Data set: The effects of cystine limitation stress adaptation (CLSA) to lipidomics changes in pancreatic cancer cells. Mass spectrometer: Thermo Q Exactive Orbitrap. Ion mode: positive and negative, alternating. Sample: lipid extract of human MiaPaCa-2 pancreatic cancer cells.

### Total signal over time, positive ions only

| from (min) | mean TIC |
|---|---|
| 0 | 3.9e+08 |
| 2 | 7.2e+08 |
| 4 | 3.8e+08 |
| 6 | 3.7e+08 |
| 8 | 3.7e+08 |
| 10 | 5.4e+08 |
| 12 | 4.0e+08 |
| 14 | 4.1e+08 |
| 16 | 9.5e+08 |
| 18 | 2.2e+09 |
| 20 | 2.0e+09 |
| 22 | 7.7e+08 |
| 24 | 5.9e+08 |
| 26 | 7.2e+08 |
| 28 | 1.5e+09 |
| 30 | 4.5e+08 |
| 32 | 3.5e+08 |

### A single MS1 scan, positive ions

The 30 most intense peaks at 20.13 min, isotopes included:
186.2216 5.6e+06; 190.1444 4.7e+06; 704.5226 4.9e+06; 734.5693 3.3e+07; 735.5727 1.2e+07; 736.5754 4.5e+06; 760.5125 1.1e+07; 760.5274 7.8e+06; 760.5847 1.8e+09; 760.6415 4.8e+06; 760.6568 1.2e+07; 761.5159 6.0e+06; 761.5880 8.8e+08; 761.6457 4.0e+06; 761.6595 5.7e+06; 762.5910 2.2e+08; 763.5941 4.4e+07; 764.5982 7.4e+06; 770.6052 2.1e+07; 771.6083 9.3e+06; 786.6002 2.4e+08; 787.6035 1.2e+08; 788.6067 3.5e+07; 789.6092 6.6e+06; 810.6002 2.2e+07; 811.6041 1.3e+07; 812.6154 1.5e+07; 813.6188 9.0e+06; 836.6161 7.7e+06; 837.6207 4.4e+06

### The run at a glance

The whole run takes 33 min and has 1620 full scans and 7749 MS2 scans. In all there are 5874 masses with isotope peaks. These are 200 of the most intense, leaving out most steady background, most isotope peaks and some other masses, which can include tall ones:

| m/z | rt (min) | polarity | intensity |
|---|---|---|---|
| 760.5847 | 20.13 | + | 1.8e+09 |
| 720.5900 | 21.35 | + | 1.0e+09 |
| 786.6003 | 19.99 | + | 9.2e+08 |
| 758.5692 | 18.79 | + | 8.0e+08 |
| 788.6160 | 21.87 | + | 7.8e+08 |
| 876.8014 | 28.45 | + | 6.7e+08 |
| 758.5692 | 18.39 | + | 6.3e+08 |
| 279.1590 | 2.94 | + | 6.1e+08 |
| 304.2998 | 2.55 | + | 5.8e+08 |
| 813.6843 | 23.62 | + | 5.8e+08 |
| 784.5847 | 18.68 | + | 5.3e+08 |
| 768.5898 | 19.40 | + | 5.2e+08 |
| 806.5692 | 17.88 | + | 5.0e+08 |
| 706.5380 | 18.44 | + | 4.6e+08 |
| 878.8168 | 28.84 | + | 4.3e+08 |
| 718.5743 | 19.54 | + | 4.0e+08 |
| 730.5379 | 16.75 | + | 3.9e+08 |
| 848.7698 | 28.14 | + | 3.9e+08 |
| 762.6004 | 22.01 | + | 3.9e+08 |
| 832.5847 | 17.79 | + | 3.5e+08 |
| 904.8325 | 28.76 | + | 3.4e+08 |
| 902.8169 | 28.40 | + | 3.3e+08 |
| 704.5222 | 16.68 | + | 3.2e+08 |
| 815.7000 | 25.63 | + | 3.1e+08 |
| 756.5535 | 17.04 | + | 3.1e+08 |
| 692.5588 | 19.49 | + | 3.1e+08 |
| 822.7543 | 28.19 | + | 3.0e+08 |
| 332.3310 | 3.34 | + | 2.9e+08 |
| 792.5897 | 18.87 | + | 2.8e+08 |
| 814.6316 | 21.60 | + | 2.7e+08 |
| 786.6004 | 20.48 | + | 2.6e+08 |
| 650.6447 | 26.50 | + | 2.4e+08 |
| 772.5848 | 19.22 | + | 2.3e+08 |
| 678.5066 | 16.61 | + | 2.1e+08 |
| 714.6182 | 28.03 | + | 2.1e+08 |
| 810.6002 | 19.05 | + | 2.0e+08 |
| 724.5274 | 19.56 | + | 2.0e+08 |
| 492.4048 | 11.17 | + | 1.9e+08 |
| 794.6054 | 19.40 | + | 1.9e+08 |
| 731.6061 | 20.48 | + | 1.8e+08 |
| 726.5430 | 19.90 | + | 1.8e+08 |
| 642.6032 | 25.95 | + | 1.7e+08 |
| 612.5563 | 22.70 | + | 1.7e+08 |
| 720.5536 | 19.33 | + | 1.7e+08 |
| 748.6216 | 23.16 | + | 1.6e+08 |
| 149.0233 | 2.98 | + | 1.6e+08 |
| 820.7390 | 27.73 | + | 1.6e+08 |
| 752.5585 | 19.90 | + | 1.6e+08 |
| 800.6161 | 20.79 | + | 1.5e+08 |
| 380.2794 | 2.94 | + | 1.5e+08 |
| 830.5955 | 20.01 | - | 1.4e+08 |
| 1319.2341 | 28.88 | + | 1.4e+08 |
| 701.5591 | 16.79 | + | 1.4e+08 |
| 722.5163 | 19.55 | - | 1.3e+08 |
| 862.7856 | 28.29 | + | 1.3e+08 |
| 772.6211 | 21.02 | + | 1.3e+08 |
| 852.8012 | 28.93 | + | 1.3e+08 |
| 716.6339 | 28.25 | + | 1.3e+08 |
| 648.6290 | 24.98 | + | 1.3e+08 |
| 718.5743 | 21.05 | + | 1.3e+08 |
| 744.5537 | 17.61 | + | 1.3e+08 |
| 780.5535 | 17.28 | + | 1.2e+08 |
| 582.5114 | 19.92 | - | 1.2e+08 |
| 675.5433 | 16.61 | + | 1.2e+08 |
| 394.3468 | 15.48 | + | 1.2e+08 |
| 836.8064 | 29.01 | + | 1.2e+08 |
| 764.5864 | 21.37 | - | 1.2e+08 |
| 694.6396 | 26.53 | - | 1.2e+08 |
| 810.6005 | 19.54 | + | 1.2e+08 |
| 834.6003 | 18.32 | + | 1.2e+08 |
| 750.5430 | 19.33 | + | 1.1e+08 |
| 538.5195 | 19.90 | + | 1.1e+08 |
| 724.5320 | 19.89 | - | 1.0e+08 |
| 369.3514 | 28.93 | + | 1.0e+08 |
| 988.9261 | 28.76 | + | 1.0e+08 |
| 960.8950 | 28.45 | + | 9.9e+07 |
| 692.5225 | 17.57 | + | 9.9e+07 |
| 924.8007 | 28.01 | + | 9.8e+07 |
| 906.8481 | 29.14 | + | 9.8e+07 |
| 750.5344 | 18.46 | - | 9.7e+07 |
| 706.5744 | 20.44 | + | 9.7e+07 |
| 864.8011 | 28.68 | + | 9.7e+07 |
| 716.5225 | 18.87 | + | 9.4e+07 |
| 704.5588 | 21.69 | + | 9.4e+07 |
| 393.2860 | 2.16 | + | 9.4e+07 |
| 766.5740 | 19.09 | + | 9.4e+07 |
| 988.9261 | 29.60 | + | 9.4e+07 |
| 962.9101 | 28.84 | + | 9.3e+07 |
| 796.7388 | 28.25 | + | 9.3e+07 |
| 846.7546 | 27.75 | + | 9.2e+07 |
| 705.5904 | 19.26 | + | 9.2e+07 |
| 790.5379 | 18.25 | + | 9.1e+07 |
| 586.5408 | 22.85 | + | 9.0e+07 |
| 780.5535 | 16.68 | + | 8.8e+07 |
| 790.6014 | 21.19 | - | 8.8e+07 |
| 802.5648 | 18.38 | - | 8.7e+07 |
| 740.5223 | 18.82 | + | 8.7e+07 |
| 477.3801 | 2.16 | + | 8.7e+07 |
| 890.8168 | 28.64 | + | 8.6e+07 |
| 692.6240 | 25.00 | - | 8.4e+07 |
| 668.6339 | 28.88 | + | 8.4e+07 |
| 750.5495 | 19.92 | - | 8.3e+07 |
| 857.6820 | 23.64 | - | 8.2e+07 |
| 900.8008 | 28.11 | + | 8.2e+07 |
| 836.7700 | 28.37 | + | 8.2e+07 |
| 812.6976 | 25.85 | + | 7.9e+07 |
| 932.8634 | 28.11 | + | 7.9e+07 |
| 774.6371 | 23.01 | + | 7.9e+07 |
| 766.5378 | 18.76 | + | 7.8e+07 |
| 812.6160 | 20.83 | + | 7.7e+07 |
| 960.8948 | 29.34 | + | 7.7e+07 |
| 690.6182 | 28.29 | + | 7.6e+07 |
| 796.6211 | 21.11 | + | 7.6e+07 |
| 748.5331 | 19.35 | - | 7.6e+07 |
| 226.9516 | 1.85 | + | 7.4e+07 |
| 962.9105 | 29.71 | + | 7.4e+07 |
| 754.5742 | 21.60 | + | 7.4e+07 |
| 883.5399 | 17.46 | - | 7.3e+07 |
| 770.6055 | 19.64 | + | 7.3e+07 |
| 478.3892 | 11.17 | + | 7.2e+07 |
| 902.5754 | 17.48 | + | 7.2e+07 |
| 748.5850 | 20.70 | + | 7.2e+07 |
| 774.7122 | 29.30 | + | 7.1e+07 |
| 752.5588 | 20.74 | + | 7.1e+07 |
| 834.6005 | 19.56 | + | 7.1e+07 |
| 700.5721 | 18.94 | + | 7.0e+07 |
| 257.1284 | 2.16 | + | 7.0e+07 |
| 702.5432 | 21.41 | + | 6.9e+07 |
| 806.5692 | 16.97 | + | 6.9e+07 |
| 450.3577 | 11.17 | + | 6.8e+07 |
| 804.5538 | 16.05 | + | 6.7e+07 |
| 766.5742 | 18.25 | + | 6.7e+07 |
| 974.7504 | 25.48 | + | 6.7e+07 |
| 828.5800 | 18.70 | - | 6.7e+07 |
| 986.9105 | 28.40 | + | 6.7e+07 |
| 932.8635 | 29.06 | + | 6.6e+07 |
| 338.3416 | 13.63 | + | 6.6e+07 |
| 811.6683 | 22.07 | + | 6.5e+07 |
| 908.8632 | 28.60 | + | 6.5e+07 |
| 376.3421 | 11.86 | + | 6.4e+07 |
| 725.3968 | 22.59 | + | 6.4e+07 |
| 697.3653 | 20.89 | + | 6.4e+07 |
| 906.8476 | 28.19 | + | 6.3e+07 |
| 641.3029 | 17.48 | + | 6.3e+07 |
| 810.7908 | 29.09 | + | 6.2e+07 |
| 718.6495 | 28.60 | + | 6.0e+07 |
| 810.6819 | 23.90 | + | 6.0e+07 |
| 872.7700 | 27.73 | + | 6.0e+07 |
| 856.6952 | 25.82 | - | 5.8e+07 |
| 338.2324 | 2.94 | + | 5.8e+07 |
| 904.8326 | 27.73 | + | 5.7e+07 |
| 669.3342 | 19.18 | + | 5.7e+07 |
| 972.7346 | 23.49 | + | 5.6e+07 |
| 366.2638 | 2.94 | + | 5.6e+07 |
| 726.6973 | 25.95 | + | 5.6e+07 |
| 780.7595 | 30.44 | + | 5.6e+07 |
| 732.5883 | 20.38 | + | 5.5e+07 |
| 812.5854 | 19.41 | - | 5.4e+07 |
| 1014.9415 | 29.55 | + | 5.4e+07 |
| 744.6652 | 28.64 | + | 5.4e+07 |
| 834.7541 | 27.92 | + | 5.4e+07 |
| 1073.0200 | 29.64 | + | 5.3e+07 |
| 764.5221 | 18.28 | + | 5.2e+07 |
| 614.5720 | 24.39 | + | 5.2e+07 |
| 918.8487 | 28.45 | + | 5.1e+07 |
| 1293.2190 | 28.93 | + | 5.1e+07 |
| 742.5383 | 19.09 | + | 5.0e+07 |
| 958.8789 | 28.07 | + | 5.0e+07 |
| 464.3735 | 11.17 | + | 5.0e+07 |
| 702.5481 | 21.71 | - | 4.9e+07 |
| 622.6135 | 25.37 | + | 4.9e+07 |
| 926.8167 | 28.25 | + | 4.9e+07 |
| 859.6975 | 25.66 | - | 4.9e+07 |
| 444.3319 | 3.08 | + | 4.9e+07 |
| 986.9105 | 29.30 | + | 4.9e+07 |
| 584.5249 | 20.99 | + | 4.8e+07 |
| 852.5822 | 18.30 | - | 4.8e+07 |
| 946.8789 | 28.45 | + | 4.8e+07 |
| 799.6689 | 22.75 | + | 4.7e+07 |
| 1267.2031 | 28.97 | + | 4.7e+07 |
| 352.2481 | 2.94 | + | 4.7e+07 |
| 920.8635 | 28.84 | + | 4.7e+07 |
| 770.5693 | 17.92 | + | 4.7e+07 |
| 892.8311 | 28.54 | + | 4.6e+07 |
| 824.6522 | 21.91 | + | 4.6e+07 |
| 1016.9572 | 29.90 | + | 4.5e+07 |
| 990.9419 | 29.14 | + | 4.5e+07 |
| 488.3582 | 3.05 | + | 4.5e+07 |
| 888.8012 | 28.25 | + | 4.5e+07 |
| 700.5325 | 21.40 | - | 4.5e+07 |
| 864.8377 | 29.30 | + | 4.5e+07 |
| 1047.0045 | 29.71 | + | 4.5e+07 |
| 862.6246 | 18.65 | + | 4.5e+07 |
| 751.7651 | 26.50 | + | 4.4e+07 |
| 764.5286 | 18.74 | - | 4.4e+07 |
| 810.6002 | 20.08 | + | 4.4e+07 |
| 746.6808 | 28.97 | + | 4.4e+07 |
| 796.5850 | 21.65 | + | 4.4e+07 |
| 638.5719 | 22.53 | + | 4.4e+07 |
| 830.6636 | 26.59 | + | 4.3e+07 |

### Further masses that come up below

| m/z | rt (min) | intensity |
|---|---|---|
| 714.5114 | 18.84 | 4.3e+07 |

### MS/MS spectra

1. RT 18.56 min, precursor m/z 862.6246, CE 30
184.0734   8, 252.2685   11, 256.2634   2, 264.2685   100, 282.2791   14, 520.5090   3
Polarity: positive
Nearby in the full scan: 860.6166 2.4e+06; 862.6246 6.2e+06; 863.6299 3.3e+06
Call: [M+H]+ of C46H87NO13. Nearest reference: Hex2Cer 18:1;O2/16:0; the fit is partial. Class: dihexosylceramide.
Fragment ions: 252.2685: C17H34N+; 256.2634: C16H34NO+; 264.2685: C18H34N+; 282.2791: C18H36NO+; 520.5090: C34H66NO2+

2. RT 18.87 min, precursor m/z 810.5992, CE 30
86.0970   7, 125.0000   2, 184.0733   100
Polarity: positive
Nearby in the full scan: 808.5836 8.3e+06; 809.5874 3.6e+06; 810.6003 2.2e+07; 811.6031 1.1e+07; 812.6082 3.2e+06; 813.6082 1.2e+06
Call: Level 3: PC 38:4 | C46H84NO8P | [M+H]+.
Fragment ions: 86.0970: C5H12N+; 184.0733: C5H15NO4P+

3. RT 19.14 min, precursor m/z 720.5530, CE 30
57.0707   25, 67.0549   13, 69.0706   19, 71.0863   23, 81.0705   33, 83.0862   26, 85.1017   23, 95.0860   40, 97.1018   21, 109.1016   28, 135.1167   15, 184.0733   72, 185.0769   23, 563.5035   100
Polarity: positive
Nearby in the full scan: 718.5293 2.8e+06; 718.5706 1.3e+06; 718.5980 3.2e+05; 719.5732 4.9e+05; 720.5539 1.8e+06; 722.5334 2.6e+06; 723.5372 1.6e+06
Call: phosphatidylcholine; PC 31:0; C39H78NO8P; [M+H]+. Only the total of carbons and double bonds is known.
Fragment ions: 57.0707: C4H9+; 67.0549: C5H7+; 69.0706: C5H9+; 71.0863: C5H11+; 81.0705: C6H9+; 83.0862: C6H11+; 85.1017: C6H13+; 95.0860: C7H11+; 97.1018: C7H13+; 109.1016: C8H13+; 135.1167: C10H15+; 184.0733: C5H15NO4P+; 563.5035: C36H67O4+

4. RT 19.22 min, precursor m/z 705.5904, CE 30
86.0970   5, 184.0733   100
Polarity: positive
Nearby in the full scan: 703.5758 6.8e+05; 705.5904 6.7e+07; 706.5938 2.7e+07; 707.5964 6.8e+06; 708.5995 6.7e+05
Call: sphingomyelin; SM 34:0;O2; C39H81N2O6P; [M+H]+.
Fragment ions: 86.0970: C5H12N+; 184.0733: C5H15NO4P+

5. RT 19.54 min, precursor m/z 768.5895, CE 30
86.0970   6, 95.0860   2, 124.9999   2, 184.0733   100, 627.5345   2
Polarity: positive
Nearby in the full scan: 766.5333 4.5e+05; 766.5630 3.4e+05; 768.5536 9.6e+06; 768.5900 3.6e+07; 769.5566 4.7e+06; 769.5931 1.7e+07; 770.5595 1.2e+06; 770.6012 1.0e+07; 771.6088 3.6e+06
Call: Lipid: PC O-36:4 (C44H82NO7P, [M+H]+).
Fragment ions: 86.0970: C5H12N+; 184.0733: C5H15NO4P+

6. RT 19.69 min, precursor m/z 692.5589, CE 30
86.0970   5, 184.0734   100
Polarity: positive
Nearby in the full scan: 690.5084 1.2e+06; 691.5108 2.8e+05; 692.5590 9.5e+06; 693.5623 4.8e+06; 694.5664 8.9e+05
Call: ether phosphatidylcholine; PC O-30:0; C38H78NO7P; [M+H]+.
Fragment ions: 86.0970: C5H12N+; 184.0734: C5H15NO4P+

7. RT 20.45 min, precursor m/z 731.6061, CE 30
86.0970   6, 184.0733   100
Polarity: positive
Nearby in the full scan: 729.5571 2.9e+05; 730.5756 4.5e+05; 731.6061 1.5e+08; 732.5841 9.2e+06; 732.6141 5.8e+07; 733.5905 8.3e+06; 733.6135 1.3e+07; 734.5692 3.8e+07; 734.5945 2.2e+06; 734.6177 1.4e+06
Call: sphingomyelin; SM 36:1;O2; C41H83N2O6P; [M+H]+.
Fragment ions: 86.0970: C5H12N+; 184.0733: C5H15NO4P+

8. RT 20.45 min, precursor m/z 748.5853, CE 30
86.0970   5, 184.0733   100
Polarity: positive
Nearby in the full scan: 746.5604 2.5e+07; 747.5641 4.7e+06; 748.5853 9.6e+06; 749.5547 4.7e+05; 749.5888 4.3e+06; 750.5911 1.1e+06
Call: phosphatidylcholine; PC 33:0; C41H82NO8P; [M+H]+. Sum composition; the individual chains are not resolved.
Fragment ions: 86.0970: C5H12N+; 184.0733: C5H15NO4P+

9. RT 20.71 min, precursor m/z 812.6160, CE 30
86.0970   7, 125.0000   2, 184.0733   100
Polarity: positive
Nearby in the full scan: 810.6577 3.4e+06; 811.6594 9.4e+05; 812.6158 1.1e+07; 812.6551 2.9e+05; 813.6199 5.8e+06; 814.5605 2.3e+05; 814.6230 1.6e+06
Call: [M+H]+ of PC 38:3, C46H86NO8P.
Fragment ions: 86.0970: C5H12N+; 184.0733: C5H15NO4P+

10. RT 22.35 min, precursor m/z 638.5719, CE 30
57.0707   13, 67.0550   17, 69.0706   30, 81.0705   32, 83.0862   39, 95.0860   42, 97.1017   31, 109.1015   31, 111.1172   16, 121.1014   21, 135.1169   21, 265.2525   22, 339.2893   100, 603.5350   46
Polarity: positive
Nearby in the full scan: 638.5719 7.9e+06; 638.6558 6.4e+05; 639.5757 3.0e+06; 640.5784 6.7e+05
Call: The fragments point to diacylglycerol: DG 18:1_18:1, C39H72O5, [M+NH4]+.
Fragment ions: 57.0707: C4H9+; 67.0550: C5H7+; 69.0706: C5H9+; 81.0705: C6H9+; 83.0862: C6H11+; 95.0860: C7H11+; 97.1017: C7H13+; 109.1015: C8H13+; 111.1172: C8H15+; 121.1014: C9H13+; 135.1169: C10H15+; 265.2525: C18H33O+; 339.2893: C21H39O3+; 603.5350: C39H71O4+ loss of H2O + NH3

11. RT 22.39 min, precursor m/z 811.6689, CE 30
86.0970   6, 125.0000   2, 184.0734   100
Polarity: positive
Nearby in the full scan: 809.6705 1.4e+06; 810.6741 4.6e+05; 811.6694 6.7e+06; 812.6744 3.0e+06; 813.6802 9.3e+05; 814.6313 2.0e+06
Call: [M+H]+ of SM 42:3;O2, C47H91N2O6P (rule-based lipid annotation).
Fragment ions: 86.0970: C5H12N+; 184.0734: C5H15NO4P+

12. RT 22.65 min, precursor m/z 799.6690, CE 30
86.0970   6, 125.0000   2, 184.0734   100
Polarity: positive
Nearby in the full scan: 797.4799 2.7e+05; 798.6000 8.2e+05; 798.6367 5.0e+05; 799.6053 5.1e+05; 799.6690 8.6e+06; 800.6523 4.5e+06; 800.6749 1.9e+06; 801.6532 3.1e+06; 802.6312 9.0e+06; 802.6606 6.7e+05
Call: [M+H]+ of SM 41:2;O2, C46H91N2O6P (rule-based lipid annotation).
Fragment ions: 86.0970: C5H12N+; 184.0734: C5H15NO4P+

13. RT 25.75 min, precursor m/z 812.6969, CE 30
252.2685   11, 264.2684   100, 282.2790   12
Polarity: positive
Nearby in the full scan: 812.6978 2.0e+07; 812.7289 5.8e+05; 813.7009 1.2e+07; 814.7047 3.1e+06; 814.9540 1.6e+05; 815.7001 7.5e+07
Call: Fragments are those of a hexosylceramide. Mass fits HexCer 18:1;O2/24:0, C48H93NO8, as [M+H]+.
Fragment ions: 252.2685: C17H34N+; 264.2684: C18H34N+; 282.2790: C18H36NO+

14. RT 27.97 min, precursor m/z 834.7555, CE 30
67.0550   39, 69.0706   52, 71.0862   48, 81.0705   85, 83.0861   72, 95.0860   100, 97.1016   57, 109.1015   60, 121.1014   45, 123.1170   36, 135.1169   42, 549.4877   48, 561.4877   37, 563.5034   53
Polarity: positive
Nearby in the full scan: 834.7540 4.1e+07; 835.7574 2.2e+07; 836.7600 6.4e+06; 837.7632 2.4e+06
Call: triacylglycerol; TG 49:2; C52H96O6; [M+NH4]+.
Fragment ions: 67.0550: C5H7+; 69.0706: C5H9+; 71.0862: C5H11+; 81.0705: C6H9+; 83.0861: C6H11+; 95.0860: C7H11+; 97.1016: C7H13+; 109.1015: C8H13+; 121.1014: C9H13+; 123.1170: C9H15+; 135.1169: C10H15+; 549.4877: C35H65O4+; 561.4877: C36H65O4+; 563.5034: C36H67O4+

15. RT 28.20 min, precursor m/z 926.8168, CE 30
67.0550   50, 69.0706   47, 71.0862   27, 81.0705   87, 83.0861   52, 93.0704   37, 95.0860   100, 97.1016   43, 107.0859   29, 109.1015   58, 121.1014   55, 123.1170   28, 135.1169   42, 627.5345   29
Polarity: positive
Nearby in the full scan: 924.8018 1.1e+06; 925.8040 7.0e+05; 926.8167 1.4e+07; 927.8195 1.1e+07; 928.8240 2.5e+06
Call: Lipid: TG 56:5 (C59H104O6, [M+NH4]+). Sum composition; the individual chains are not resolved.
Fragment ions: 67.0550: C5H7+; 69.0706: C5H9+; 71.0862: C5H11+; 81.0705: C6H9+; 83.0861: C6H11+; 93.0704: C7H9+; 95.0860: C7H11+; 97.1016: C7H13+; 107.0859: C8H11+; 109.1015: C8H13+; 121.1014: C9H13+; 123.1170: C9H15+; 135.1169: C10H15+; 627.5345: C41H71O4+

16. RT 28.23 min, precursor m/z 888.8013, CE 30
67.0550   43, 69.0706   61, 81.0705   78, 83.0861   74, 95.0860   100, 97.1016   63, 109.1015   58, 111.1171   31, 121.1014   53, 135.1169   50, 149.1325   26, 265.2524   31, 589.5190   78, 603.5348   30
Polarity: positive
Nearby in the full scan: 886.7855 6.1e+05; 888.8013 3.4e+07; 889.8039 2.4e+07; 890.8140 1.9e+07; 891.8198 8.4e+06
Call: triacylglycerol; TG 53:3; C56H102O6; [M+NH4]+. Only the total of carbons and double bonds is known.
Fragment ions: 67.0550: C5H7+; 69.0706: C5H9+; 81.0705: C6H9+; 83.0861: C6H11+; 95.0860: C7H11+; 97.1016: C7H13+; 109.1015: C8H13+; 111.1171: C8H15+; 121.1014: C9H13+; 135.1169: C10H15+; 149.1325: C11H17+; 265.2524: C18H33O+; 589.5190: C38H69O4+; 603.5348: C39H71O4+

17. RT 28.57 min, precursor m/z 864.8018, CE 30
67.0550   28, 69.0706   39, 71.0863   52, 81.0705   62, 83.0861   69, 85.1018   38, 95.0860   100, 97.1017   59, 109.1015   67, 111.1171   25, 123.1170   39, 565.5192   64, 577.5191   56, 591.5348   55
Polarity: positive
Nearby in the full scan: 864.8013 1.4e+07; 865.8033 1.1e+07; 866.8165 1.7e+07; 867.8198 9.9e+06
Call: Lipid: TG 51:1 (C54H102O6, [M+NH4]+).
Fragment ions: 67.0550: C5H7+; 69.0706: C5H9+; 71.0863: C5H11+; 81.0705: C6H9+; 83.0861: C6H11+; 85.1018: C6H13+; 95.0860: C7H11+; 97.1017: C7H13+; 109.1015: C8H13+; 111.1171: C8H15+; 123.1170: C9H15+; 565.5192: C36H69O4+; 577.5191: C37H69O4+; 591.5348: C38H71O4+

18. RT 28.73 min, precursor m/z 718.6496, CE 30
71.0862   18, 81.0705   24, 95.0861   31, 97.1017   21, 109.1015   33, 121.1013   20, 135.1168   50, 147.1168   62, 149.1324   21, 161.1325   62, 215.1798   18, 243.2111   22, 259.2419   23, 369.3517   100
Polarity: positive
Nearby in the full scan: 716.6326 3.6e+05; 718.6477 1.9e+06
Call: Level 3: CE 22:4 | C49H80O2 | [M+NH4]+.
Fragment ions: 71.0862: C5H11+; 81.0705: C6H9+; 95.0861: C7H11+; 97.1017: C7H13+; 109.1015: C8H13+; 121.1013: C9H13+; 135.1168: C10H15+; 147.1168: C11H15+; 149.1324: C11H17+; 161.1325: C12H17+; 215.1798: C16H23+; 243.2111: C18H27+; 259.2419: C19H31+; 369.3517: C27H45+

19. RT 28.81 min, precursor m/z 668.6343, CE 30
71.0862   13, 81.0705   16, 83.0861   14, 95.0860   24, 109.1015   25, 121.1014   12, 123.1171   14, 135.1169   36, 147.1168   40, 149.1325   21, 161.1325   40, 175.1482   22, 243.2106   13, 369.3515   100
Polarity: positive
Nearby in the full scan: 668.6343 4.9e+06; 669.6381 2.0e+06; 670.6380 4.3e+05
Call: Level 3: CE 18:1 | C45H78O2 | [M+NH4]+. Double-bond position and branching are not determined.
Fragment ions: 71.0862: C5H11+; 81.0705: C6H9+; 83.0861: C6H11+; 95.0860: C7H11+; 109.1015: C8H13+; 121.1014: C9H13+; 123.1171: C9H15+; 135.1169: C10H15+; 147.1168: C11H15+; 149.1325: C11H17+; 161.1325: C12H17+; 175.1482: C13H19+; 243.2106: C18H27+; 369.3515: C27H45+

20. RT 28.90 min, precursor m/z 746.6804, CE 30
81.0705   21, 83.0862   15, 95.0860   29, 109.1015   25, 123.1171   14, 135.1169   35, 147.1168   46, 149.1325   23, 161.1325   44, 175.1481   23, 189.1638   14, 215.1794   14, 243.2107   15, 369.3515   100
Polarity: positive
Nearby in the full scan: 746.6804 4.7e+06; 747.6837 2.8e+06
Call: A weak lead: CE 24:4, C51H84O2, [M+NH4]+.
Fragment ions: 81.0705: C6H9+; 83.0862: C6H11+; 95.0860: C7H11+; 109.1015: C8H13+; 123.1171: C9H15+; 135.1169: C10H15+; 147.1168: C11H15+; 149.1325: C11H17+; 161.1325: C12H17+; 175.1481: C13H19+; 189.1638: C14H21+; 215.1794: C16H23+; 243.2107: C18H27+; 369.3515: C27H45+

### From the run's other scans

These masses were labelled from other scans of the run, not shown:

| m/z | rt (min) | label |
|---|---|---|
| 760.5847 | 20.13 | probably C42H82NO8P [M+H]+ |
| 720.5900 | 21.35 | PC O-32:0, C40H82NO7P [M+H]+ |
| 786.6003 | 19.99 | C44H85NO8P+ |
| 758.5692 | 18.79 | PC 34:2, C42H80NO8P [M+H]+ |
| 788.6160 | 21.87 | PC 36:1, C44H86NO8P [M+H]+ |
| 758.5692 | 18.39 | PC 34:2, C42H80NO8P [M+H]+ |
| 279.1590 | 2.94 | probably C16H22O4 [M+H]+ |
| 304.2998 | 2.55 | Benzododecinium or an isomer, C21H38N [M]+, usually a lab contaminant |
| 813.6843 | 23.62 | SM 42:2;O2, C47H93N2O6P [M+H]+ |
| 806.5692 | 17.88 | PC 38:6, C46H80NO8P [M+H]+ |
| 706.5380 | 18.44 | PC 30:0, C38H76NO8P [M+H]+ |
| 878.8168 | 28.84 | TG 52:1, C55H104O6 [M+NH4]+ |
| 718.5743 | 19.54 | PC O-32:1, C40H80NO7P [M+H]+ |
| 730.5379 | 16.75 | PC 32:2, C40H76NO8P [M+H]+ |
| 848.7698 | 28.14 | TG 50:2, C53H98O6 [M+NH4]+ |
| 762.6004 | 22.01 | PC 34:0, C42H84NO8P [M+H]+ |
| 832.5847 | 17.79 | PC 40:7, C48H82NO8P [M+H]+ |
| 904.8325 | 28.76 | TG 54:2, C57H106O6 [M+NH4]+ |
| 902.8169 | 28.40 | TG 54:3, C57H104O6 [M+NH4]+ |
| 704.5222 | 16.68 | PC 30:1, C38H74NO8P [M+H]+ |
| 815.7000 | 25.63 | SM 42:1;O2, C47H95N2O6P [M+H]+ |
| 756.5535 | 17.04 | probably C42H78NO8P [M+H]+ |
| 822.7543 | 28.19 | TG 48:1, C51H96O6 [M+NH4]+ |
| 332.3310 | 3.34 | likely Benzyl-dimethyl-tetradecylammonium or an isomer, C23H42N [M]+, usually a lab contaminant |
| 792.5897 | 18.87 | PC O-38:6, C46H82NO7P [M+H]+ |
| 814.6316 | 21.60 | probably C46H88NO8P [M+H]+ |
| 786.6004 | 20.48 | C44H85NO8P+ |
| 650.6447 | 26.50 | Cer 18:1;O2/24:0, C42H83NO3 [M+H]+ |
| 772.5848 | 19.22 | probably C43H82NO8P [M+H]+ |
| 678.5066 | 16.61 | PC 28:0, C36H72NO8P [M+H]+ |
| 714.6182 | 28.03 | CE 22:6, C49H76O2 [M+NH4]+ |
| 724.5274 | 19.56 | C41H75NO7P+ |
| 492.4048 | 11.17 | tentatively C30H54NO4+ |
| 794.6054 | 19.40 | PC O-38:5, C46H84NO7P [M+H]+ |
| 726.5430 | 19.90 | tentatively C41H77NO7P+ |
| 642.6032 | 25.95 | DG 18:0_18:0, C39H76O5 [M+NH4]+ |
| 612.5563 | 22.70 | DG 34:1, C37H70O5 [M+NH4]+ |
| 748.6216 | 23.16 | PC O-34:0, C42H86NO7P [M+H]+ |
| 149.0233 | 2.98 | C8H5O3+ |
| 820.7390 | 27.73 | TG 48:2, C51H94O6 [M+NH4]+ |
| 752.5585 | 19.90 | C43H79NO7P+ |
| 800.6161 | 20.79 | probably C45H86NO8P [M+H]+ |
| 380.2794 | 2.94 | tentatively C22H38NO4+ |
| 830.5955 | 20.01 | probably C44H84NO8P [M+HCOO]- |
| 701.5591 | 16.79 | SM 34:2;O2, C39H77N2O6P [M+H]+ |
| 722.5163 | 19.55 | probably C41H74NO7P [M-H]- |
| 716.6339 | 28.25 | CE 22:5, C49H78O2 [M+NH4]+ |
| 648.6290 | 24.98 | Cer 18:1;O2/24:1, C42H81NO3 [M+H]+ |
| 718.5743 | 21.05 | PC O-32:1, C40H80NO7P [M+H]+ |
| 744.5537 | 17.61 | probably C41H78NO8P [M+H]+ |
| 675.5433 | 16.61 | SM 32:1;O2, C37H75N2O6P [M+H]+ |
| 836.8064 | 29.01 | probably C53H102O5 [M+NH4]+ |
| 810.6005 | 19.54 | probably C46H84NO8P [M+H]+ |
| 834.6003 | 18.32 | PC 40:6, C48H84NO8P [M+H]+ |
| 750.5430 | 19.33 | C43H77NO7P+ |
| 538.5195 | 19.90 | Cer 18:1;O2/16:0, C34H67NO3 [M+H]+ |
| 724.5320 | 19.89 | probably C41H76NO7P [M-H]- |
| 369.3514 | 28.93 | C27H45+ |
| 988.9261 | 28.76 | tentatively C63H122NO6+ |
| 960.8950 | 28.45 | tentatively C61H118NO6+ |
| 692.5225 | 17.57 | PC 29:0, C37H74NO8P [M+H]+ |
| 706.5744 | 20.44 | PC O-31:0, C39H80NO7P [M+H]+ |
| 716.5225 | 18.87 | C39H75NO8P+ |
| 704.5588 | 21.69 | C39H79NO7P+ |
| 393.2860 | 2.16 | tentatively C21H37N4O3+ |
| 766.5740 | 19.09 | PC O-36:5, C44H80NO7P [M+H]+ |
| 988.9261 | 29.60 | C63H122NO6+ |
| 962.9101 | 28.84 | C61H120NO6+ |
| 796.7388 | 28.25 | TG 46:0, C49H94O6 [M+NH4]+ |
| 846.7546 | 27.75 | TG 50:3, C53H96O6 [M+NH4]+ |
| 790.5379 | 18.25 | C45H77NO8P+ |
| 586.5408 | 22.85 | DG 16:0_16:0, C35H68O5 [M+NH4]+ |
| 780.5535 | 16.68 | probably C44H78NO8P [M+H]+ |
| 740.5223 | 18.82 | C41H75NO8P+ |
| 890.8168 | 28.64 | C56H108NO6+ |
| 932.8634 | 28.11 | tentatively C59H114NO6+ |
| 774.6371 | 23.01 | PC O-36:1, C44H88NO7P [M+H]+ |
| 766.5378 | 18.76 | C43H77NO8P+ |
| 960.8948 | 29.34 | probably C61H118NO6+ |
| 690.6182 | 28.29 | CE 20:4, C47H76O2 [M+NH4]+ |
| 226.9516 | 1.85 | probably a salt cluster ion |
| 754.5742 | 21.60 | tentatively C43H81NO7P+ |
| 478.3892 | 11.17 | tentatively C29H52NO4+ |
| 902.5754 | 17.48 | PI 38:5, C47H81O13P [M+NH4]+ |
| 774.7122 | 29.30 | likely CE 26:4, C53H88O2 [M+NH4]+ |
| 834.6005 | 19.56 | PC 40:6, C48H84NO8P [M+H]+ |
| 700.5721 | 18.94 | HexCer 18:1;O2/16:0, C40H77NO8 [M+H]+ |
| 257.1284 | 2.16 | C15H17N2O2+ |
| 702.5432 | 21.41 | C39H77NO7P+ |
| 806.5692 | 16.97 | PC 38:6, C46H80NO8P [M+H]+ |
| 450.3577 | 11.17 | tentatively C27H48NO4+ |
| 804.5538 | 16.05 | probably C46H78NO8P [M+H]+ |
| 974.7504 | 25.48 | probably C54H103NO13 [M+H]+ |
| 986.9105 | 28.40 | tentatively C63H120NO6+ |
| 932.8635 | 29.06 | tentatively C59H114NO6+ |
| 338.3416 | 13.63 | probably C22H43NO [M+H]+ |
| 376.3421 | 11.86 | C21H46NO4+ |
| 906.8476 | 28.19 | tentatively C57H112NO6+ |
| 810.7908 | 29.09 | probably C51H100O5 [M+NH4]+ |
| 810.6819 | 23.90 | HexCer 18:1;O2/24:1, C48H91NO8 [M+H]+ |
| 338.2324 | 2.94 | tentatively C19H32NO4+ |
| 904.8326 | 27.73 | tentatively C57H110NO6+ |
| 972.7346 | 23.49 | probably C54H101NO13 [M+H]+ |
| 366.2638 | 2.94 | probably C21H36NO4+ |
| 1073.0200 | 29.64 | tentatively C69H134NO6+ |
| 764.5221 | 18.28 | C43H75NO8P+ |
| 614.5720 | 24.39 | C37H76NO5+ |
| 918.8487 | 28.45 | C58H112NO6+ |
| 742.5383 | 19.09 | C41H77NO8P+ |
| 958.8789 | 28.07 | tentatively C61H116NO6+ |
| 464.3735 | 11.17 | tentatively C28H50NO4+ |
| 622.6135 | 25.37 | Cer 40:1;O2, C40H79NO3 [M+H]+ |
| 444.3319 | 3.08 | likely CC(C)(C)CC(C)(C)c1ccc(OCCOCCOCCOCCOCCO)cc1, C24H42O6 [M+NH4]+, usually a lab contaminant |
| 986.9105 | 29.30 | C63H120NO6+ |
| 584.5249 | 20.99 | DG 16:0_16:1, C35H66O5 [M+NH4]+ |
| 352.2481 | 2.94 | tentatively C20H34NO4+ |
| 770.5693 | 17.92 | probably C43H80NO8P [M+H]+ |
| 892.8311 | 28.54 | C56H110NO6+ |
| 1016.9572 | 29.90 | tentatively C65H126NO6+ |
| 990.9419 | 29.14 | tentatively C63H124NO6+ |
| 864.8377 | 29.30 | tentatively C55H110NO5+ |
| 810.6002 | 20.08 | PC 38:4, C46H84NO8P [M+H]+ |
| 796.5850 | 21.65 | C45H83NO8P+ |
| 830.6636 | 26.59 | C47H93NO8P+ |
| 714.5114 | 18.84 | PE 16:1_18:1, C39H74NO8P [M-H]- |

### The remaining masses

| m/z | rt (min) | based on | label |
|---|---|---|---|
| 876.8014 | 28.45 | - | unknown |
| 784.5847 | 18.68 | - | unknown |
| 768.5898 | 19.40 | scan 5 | PC O-36:4, C44H82NO7P [M+H]+ |
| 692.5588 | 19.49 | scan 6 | PC O-30:0, C38H78NO7P [M+H]+ |
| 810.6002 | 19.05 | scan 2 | PC 38:4, C46H84NO8P [M+H]+ |
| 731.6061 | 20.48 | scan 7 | SM 36:1;O2, C41H83N2O6P [M+H]+ |
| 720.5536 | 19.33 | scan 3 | PC 31:0, C39H78NO8P [M+H]+ |
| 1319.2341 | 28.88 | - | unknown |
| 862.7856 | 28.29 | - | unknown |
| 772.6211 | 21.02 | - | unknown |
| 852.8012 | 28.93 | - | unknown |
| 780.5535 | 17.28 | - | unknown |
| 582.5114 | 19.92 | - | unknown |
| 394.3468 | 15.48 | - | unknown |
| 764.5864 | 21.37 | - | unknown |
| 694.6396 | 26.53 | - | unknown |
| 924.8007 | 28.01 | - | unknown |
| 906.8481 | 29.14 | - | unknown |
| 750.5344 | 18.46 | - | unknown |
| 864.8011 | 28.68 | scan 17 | TG 51:1, C54H102O6 [M+NH4]+ |
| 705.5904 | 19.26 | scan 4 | SM 34:0;O2, C39H81N2O6P [M+H]+ |
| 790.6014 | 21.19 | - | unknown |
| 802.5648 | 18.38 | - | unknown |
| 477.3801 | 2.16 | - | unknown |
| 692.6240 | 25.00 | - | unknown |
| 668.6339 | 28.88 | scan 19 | CE 18:1, C45H78O2 [M+NH4]+ |
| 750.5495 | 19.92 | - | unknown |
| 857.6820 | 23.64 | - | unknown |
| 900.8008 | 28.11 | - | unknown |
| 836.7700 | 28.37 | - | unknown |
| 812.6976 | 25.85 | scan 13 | HexCer 18:1;O2/24:0, C48H93NO8 [M+H]+ |
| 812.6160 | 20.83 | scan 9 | PC 38:3, C46H86NO8P [M+H]+ |
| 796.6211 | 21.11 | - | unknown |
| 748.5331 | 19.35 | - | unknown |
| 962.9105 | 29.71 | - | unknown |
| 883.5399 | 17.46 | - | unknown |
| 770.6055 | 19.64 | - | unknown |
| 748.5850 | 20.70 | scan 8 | PC 33:0, C41H82NO8P [M+H]+ |
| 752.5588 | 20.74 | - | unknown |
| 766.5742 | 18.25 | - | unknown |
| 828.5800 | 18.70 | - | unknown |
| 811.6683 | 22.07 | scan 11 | SM 42:3;O2, C47H91N2O6P [M+H]+ |
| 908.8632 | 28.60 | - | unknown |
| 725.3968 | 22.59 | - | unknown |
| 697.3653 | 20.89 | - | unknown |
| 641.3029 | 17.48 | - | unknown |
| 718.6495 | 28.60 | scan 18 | CE 22:4, C49H80O2 [M+NH4]+ |
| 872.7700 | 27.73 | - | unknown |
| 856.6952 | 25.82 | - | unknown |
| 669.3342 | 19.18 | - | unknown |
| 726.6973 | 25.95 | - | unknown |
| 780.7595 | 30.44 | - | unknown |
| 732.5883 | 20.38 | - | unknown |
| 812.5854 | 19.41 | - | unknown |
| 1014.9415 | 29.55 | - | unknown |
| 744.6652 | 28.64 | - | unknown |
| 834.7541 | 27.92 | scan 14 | TG 49:2, C52H96O6 [M+NH4]+ |
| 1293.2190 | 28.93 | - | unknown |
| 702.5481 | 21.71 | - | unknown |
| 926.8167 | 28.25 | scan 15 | TG 56:5, C59H104O6 [M+NH4]+ |
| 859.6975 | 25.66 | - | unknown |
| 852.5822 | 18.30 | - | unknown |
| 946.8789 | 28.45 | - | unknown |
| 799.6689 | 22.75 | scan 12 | SM 41:2;O2, C46H91N2O6P [M+H]+ |
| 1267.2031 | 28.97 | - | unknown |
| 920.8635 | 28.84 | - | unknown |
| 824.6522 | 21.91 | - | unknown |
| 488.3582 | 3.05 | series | probably an ethoxylated polymer, one of a series with steps of C2H4O |
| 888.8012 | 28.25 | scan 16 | TG 53:3, C56H102O6 [M+NH4]+ |
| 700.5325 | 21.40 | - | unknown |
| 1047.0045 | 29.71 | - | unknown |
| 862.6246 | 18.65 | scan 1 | tentatively Hex2Cer 18:1;O2/16:0 or an isomer, C46H87NO13 [M+H]+ |
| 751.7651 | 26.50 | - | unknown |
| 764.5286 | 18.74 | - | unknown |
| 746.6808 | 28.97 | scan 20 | tentatively CE 24:4, C51H84O2 [M+NH4]+ |
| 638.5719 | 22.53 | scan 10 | DG 18:1_18:1, C39H72O5 [M+NH4]+ |

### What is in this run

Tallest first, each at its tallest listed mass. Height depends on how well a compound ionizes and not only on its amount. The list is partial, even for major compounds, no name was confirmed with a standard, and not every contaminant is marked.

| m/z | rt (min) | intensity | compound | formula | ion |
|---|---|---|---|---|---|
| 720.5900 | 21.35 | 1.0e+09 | PC O-32:0 | C40H82NO7P | [M+H]+ |
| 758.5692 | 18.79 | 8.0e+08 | PC 34:2 | C42H80NO8P | [M+H]+ |
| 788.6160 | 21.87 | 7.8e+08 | PC 36:1 | C44H86NO8P | [M+H]+ |
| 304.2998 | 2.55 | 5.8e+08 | Benzododecinium or an isomer, usually a lab contaminant | C21H38N | [M]+ |
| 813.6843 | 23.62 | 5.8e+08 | SM 42:2;O2 | C47H93N2O6P | [M+H]+ |
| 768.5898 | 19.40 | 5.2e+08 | PC O-36:4 | C44H82NO7P | [M+H]+ |
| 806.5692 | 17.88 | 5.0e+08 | PC 38:6 | C46H80NO8P | [M+H]+ |
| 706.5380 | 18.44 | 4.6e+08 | PC 30:0 | C38H76NO8P | [M+H]+ |
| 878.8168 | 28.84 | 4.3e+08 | TG 52:1 | C55H104O6 | [M+NH4]+ |
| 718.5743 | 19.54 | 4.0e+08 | PC O-32:1 | C40H80NO7P | [M+H]+ |
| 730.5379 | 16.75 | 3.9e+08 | PC 32:2 | C40H76NO8P | [M+H]+ |
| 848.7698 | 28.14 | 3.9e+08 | TG 50:2 | C53H98O6 | [M+NH4]+ |
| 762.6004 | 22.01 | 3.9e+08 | PC 34:0 | C42H84NO8P | [M+H]+ |
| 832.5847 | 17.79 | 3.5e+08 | PC 40:7 | C48H82NO8P | [M+H]+ |
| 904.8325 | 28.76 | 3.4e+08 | TG 54:2 | C57H106O6 | [M+NH4]+ |
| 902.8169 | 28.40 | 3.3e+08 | TG 54:3 | C57H104O6 | [M+NH4]+ |
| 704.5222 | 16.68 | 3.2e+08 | PC 30:1 | C38H74NO8P | [M+H]+ |
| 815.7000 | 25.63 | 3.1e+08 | SM 42:1;O2 | C47H95N2O6P | [M+H]+ |
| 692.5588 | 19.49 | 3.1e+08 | PC O-30:0 | C38H78NO7P | [M+H]+ |
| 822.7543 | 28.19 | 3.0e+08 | TG 48:1 | C51H96O6 | [M+NH4]+ |
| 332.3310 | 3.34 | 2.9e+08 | likely Benzyl-dimethyl-tetradecylammonium or an isomer, usually a lab contaminant | C23H42N | [M]+ |
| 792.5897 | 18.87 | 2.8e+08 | PC O-38:6 | C46H82NO7P | [M+H]+ |
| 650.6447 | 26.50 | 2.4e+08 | Cer 18:1;O2/24:0 | C42H83NO3 | [M+H]+ |
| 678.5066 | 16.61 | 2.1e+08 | PC 28:0 | C36H72NO8P | [M+H]+ |
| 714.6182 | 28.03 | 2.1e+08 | CE 22:6 | C49H76O2 | [M+NH4]+ |
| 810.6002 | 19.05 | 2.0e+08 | PC 38:4 | C46H84NO8P | [M+H]+ |
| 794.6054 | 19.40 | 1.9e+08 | PC O-38:5 | C46H84NO7P | [M+H]+ |
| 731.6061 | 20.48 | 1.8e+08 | SM 36:1;O2 | C41H83N2O6P | [M+H]+ |
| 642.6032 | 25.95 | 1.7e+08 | DG 18:0_18:0 | C39H76O5 | [M+NH4]+ |
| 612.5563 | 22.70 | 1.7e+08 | DG 34:1 | C37H70O5 | [M+NH4]+ |
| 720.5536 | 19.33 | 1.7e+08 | PC 31:0 | C39H78NO8P | [M+H]+ |
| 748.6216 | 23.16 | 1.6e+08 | PC O-34:0 | C42H86NO7P | [M+H]+ |
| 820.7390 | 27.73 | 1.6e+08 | TG 48:2 | C51H94O6 | [M+NH4]+ |
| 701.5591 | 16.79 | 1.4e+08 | SM 34:2;O2 | C39H77N2O6P | [M+H]+ |
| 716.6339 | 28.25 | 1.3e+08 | CE 22:5 | C49H78O2 | [M+NH4]+ |
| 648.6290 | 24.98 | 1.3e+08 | Cer 18:1;O2/24:1 | C42H81NO3 | [M+H]+ |
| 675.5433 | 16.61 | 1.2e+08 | SM 32:1;O2 | C37H75N2O6P | [M+H]+ |
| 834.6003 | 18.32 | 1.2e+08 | PC 40:6 | C48H84NO8P | [M+H]+ |
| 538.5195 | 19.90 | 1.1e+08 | Cer 18:1;O2/16:0 | C34H67NO3 | [M+H]+ |
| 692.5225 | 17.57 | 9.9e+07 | PC 29:0 | C37H74NO8P | [M+H]+ |
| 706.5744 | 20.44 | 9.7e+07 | PC O-31:0 | C39H80NO7P | [M+H]+ |
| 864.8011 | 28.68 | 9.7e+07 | TG 51:1 | C54H102O6 | [M+NH4]+ |
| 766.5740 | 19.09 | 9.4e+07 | PC O-36:5 | C44H80NO7P | [M+H]+ |
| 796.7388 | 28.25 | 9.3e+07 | TG 46:0 | C49H94O6 | [M+NH4]+ |
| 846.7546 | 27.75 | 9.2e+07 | TG 50:3 | C53H96O6 | [M+NH4]+ |
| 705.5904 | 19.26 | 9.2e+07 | SM 34:0;O2 | C39H81N2O6P | [M+H]+ |
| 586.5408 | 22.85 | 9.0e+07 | DG 16:0_16:0 | C35H68O5 | [M+NH4]+ |
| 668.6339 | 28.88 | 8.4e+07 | CE 18:1 | C45H78O2 | [M+NH4]+ |
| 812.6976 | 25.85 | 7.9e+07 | HexCer 18:1;O2/24:0 | C48H93NO8 | [M+H]+ |
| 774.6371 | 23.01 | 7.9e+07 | PC O-36:1 | C44H88NO7P | [M+H]+ |
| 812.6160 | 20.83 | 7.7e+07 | PC 38:3 | C46H86NO8P | [M+H]+ |
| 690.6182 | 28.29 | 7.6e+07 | CE 20:4 | C47H76O2 | [M+NH4]+ |
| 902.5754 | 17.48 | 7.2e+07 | PI 38:5 | C47H81O13P | [M+NH4]+ |
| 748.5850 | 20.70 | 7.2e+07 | PC 33:0 | C41H82NO8P | [M+H]+ |
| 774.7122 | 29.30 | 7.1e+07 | likely CE 26:4 | C53H88O2 | [M+NH4]+ |
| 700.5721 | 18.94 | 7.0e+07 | HexCer 18:1;O2/16:0 | C40H77NO8 | [M+H]+ |
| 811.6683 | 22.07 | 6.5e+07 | SM 42:3;O2 | C47H91N2O6P | [M+H]+ |
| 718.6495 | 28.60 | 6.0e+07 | CE 22:4 | C49H80O2 | [M+NH4]+ |
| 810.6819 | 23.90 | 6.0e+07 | HexCer 18:1;O2/24:1 | C48H91NO8 | [M+H]+ |
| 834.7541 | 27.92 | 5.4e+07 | TG 49:2 | C52H96O6 | [M+NH4]+ |
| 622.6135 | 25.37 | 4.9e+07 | Cer 40:1;O2 | C40H79NO3 | [M+H]+ |
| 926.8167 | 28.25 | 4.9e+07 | TG 56:5 | C59H104O6 | [M+NH4]+ |
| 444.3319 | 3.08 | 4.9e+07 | likely CC(C)(C)CC(C)(C)c1ccc(OCCOCCOCCOCCOCCO)cc1, usually a lab contaminant | C24H42O6 | [M+NH4]+ |
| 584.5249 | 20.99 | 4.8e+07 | DG 16:0_16:1 | C35H66O5 | [M+NH4]+ |
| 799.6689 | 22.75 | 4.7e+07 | SM 41:2;O2 | C46H91N2O6P | [M+H]+ |
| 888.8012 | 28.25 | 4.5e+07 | TG 53:3 | C56H102O6 | [M+NH4]+ |
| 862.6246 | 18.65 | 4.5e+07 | tentatively Hex2Cer 18:1;O2/16:0 or an isomer | C46H87NO13 | [M+H]+ |
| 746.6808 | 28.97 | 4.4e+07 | tentatively CE 24:4 | C51H84O2 | [M+NH4]+ |
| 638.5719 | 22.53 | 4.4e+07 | DG 18:1_18:1 | C39H72O5 | [M+NH4]+ |
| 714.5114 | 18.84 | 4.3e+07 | PE 16:1_18:1 | C39H74NO8P | [M-H]- |